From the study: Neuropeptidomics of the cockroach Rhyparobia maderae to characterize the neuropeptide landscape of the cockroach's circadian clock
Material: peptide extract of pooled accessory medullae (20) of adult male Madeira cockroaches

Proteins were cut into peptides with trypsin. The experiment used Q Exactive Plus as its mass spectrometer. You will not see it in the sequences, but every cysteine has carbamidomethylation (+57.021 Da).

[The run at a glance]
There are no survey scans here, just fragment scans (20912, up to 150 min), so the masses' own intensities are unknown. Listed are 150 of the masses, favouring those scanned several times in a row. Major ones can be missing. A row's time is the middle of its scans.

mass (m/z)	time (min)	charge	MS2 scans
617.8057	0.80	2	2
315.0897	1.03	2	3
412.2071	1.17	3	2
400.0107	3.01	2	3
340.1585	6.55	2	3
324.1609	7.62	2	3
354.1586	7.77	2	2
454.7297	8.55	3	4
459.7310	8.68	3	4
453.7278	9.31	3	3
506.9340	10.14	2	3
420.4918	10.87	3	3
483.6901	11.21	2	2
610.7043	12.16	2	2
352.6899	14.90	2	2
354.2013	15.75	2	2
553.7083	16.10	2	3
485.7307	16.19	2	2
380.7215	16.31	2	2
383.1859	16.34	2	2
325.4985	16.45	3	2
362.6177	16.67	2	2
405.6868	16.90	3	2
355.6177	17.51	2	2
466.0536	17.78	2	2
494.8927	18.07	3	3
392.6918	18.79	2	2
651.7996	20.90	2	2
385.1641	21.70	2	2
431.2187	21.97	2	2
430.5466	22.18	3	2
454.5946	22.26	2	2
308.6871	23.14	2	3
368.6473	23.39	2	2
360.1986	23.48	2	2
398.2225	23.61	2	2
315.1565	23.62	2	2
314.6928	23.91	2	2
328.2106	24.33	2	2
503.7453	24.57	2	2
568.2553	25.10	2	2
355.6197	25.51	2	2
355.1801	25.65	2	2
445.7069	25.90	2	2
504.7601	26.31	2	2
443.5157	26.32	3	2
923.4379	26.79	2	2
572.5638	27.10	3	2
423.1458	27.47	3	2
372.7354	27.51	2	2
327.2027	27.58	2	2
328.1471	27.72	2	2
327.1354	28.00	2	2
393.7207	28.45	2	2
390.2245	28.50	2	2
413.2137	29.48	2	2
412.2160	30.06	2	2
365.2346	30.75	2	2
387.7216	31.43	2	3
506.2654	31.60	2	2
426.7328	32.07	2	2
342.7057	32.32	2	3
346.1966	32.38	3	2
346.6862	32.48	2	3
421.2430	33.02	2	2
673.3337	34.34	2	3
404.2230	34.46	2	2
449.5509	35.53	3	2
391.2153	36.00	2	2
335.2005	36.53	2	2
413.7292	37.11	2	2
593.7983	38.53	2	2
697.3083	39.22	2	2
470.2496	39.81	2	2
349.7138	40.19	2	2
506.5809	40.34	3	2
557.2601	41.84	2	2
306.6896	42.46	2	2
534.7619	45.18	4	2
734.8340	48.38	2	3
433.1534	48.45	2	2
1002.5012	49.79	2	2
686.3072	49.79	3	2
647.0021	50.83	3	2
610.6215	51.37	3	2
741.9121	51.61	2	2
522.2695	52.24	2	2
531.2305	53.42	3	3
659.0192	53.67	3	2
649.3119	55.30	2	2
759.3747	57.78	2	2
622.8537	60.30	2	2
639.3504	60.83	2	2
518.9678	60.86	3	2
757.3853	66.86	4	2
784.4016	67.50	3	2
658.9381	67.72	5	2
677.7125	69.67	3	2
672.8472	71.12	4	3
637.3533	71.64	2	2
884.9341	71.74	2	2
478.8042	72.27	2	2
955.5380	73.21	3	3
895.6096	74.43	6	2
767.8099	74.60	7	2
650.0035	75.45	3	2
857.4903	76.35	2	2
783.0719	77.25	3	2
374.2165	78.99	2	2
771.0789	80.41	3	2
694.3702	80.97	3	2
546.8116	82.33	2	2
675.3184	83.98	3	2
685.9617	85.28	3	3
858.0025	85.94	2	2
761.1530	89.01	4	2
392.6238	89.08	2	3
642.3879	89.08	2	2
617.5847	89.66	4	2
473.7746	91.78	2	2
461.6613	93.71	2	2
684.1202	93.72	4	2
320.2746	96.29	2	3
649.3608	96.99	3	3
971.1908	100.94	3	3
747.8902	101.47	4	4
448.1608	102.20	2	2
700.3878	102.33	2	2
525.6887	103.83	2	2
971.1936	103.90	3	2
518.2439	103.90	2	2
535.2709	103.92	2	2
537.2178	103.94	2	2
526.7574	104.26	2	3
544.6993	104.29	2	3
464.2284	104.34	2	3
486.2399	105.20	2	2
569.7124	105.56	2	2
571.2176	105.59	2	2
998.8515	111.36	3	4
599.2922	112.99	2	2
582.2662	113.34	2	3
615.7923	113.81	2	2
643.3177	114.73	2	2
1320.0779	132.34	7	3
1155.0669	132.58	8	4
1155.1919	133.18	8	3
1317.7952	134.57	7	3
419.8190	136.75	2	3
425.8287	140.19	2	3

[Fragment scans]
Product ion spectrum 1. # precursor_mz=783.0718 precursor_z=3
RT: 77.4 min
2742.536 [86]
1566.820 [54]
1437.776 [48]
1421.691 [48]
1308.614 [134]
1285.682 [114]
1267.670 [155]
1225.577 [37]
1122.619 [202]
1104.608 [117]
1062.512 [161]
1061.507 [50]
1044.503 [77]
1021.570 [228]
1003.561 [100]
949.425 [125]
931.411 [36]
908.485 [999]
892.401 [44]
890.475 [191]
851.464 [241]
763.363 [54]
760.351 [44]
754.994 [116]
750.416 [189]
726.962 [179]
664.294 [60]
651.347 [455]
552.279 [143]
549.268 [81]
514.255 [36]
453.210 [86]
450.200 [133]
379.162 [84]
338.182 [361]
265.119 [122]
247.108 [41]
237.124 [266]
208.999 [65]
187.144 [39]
Peak labels: a2 (237.124) | b2-H2O (247.108) | b2 (265.119) | y2 (338.182) | b3 (379.162) | b4 (450.200) | y3 (453.210) | b5 (549.268) | y4 (552.279) | y5 (651.347) | b6 (664.294) | y6 (750.416) | b7 (763.363) | y7 (851.464) | y8-H2O (890.475) | b8 (892.401) | y8 (908.485) | b9-H2O (931.411) | b9 (949.425) | y9-H2O (1003.561) | y9 (1021.570) | b10-H2O (1044.503) | b10 (1062.512) | y10-H2O (1104.608) | y10 (1122.619) | b11 (1225.577) | y11-H2O (1267.670) | y11 (1285.682) | b12-H2O (1308.614) | b13-H2O (1421.691) | y13-H2O (1437.776) | y14-H2O (1566.820)
Proposed sequence: TYNAVDVEGLYTLGTVVVDYR
Assignment confidence: 99%

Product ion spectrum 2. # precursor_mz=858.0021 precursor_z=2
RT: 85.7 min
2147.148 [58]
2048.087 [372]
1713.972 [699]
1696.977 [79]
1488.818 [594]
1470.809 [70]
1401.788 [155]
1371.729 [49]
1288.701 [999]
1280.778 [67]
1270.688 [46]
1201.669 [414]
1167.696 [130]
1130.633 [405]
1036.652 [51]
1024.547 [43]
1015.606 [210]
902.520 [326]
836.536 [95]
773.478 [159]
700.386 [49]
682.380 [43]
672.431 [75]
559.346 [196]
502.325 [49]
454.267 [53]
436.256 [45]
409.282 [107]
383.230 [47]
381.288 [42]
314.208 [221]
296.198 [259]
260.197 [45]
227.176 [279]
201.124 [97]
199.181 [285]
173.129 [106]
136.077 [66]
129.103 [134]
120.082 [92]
Peak labels: y1-H2O (129.103) | internal-LS-CO (173.129) | a2 (199.181) | internal-LS (201.124) | b2 (227.176) | y2 (260.197) | b3-H2O (296.198) | b3 (314.208) | b4-H2O (409.282) | y4 (502.325) | y5 (559.346) | y6 (672.431) | b7-H2O (682.380) | b7 (700.386) | y7 (773.478) | y8 (902.520) | y9 (1015.606) | y10 (1130.633) | y11 (1201.669) | y12-H2O (1270.688) | y12 (1288.701) | y13 (1401.788) | y14-H2O (1470.809) | y14 (1488.818)
Proposed sequence: ILSISADIETIGEILK
Assignment confidence: 99%

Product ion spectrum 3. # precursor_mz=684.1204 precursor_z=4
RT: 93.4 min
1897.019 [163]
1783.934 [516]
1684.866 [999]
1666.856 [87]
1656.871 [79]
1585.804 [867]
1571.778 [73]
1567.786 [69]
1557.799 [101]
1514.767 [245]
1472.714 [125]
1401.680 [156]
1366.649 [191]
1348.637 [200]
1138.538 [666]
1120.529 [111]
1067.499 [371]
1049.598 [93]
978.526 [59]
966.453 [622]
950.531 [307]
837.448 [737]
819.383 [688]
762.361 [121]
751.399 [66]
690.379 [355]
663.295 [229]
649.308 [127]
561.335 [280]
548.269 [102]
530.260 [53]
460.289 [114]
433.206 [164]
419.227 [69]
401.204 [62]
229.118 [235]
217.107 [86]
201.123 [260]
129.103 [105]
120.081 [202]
Peak labels: Imm-F (120.081) | internal-TV (201.123) | internal-LD (229.118) | y7^2 (419.227) | y4 (460.289) | y5 (561.335) | y6 (690.379) | y7 (837.448) | y8 (950.531) | y9 (1049.598) | b12 (1401.680) | b13 (1514.767) | a14 (1557.799) | b14-H2O (1567.786) | b14 (1585.804) | a15 (1656.871) | b15-H2O (1666.856) | b15 (1684.866) | b16 (1783.934) | b17 (1897.019)
Proposed sequence: IKEDEDDKTVLDLAVVLFETATLR
Assignment confidence: 90%

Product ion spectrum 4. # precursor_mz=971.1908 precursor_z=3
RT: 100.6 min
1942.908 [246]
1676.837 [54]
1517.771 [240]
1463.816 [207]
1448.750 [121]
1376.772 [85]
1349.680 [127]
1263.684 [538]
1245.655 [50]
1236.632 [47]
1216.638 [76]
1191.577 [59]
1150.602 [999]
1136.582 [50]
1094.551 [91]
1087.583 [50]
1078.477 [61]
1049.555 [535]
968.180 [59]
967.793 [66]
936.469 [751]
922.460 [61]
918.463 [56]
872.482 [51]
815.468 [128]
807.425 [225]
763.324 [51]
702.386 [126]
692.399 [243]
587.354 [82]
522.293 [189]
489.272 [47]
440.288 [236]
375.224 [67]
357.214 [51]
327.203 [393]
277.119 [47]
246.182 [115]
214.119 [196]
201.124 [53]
Peak labels: internal-SI (201.124) | b2 (214.119) | y2 (246.182) | internal-FE (277.119) | b3 (327.203) | y3-H2O (357.214) | y3 (375.224) | b4 (440.288) | internal-LIFD (489.272) | y4 (522.293) | b5 (587.354) | y6 (692.399) | b6 (702.386) | y7 (807.425) | b7 (815.468) | b8 (872.482) | y8-H2O (918.463) | y8 (936.469) | y9 (1049.555) | b11 (1087.583) | y10 (1150.602) | b12-H2O (1216.638) | y23^2 (1236.632) | y11 (1263.684) | b13 (1349.680) | y12 (1376.772) | b14 (1448.750) | b15-H2O (1517.771)
Proposed sequence: NVLIFDLGGGTFDVSILTIEDGIFEVK
Assignment confidence: 99%

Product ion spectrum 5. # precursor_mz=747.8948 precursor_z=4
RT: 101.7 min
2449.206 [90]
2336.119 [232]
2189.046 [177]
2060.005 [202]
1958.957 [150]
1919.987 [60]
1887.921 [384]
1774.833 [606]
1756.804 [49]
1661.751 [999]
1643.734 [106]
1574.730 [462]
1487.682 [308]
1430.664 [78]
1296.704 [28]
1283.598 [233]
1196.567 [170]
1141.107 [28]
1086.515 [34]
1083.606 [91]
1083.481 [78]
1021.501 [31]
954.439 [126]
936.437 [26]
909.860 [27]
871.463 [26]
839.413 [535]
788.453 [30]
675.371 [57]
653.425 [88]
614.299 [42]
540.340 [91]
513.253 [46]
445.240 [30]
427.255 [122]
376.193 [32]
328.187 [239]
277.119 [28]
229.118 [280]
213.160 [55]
Peak labels: internal-LV (213.160) | b2 (229.118) | internal-FE (277.119) | b3 (328.187) | y3 (376.193) | b4 (427.255) | y4 (513.253) | b5 (540.340) | y5 (614.299) | b6 (653.425) | y7 (839.413) | y8-H2O (936.437) | y8 (954.439) | y19-H2O^2 (1021.501) | y9 (1083.481) | b10-H2O (1083.606) | y20-NH3^2 (1086.515) | y10 (1196.567) | y11 (1283.598) | y12 (1430.664) | y13 (1487.682) | y14 (1574.730) | y15-H2O (1643.734) | y15 (1661.751) | y16 (1774.833) | y17 (1887.921) | y18 (1958.957) | y19 (2060.005) | y20 (2189.046) | y21 (2336.119) | y22 (2449.206)
Proposed sequence: DLVVLLFETALLSSGFSLEDPQTHSNR
Assignment confidence: 98%

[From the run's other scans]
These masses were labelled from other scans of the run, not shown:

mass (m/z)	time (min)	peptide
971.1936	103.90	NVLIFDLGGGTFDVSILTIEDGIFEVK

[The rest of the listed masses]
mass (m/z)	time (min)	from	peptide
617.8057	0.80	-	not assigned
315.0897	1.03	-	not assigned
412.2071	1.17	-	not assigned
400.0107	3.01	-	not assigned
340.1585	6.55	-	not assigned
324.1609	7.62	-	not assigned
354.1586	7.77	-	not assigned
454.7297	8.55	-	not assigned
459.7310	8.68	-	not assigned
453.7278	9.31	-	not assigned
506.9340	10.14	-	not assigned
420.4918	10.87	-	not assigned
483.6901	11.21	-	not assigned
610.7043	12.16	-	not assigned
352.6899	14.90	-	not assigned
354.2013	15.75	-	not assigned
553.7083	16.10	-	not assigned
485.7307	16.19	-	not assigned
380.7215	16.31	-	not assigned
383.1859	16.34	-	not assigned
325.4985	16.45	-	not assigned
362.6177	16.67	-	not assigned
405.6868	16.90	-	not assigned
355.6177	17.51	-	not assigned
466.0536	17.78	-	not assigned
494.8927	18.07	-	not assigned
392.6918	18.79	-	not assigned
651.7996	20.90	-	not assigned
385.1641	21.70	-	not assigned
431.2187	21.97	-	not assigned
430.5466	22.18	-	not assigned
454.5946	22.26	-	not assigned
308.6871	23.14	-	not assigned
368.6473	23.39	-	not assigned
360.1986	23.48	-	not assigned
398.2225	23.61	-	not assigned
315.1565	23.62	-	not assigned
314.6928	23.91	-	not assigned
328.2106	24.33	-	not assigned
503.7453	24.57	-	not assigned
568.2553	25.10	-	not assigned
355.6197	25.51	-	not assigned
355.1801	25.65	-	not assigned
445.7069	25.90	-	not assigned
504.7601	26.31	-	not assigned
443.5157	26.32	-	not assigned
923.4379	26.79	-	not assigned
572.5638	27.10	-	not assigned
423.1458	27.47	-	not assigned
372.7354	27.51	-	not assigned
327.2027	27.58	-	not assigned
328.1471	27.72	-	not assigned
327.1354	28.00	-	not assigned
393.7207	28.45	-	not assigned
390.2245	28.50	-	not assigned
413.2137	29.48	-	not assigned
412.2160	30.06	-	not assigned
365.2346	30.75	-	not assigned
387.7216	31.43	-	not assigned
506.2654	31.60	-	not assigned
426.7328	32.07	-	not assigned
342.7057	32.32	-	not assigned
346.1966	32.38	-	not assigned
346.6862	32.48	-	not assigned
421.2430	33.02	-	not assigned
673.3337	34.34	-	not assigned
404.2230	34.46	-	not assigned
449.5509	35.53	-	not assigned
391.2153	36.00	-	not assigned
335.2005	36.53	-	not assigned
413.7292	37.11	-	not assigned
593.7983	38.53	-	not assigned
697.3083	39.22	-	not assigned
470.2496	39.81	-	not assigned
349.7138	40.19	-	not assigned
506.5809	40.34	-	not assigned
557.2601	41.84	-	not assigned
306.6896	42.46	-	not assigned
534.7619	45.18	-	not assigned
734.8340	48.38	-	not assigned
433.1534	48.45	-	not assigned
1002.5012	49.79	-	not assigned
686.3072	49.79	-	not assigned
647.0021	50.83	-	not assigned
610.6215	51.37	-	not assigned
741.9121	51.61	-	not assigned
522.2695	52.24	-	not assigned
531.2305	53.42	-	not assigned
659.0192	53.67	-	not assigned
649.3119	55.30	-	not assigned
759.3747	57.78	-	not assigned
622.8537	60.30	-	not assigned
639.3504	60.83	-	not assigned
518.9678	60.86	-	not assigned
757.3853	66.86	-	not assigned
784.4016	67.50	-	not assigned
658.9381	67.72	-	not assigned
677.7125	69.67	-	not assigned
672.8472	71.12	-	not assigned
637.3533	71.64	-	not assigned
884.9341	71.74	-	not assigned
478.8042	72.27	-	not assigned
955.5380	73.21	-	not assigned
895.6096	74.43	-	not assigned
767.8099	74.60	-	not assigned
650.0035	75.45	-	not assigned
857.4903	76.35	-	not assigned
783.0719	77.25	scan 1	TYNAVDVEGLYTLGTVVVDYR
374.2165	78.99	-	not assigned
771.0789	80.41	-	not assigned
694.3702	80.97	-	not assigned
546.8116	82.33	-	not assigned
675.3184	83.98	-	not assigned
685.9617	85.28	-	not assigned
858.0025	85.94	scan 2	ILSISADIETIGEILK
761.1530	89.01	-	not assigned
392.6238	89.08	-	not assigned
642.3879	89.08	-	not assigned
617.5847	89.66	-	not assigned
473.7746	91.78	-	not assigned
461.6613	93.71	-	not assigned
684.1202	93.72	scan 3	IKEDEDDKTVLDLAVVLFETATLR
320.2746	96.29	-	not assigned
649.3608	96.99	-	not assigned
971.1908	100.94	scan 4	NVLIFDLGGGTFDVSILTIEDGIFEVK
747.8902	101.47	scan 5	DLVVLLFETALLSSGFSLEDPQTHSNR
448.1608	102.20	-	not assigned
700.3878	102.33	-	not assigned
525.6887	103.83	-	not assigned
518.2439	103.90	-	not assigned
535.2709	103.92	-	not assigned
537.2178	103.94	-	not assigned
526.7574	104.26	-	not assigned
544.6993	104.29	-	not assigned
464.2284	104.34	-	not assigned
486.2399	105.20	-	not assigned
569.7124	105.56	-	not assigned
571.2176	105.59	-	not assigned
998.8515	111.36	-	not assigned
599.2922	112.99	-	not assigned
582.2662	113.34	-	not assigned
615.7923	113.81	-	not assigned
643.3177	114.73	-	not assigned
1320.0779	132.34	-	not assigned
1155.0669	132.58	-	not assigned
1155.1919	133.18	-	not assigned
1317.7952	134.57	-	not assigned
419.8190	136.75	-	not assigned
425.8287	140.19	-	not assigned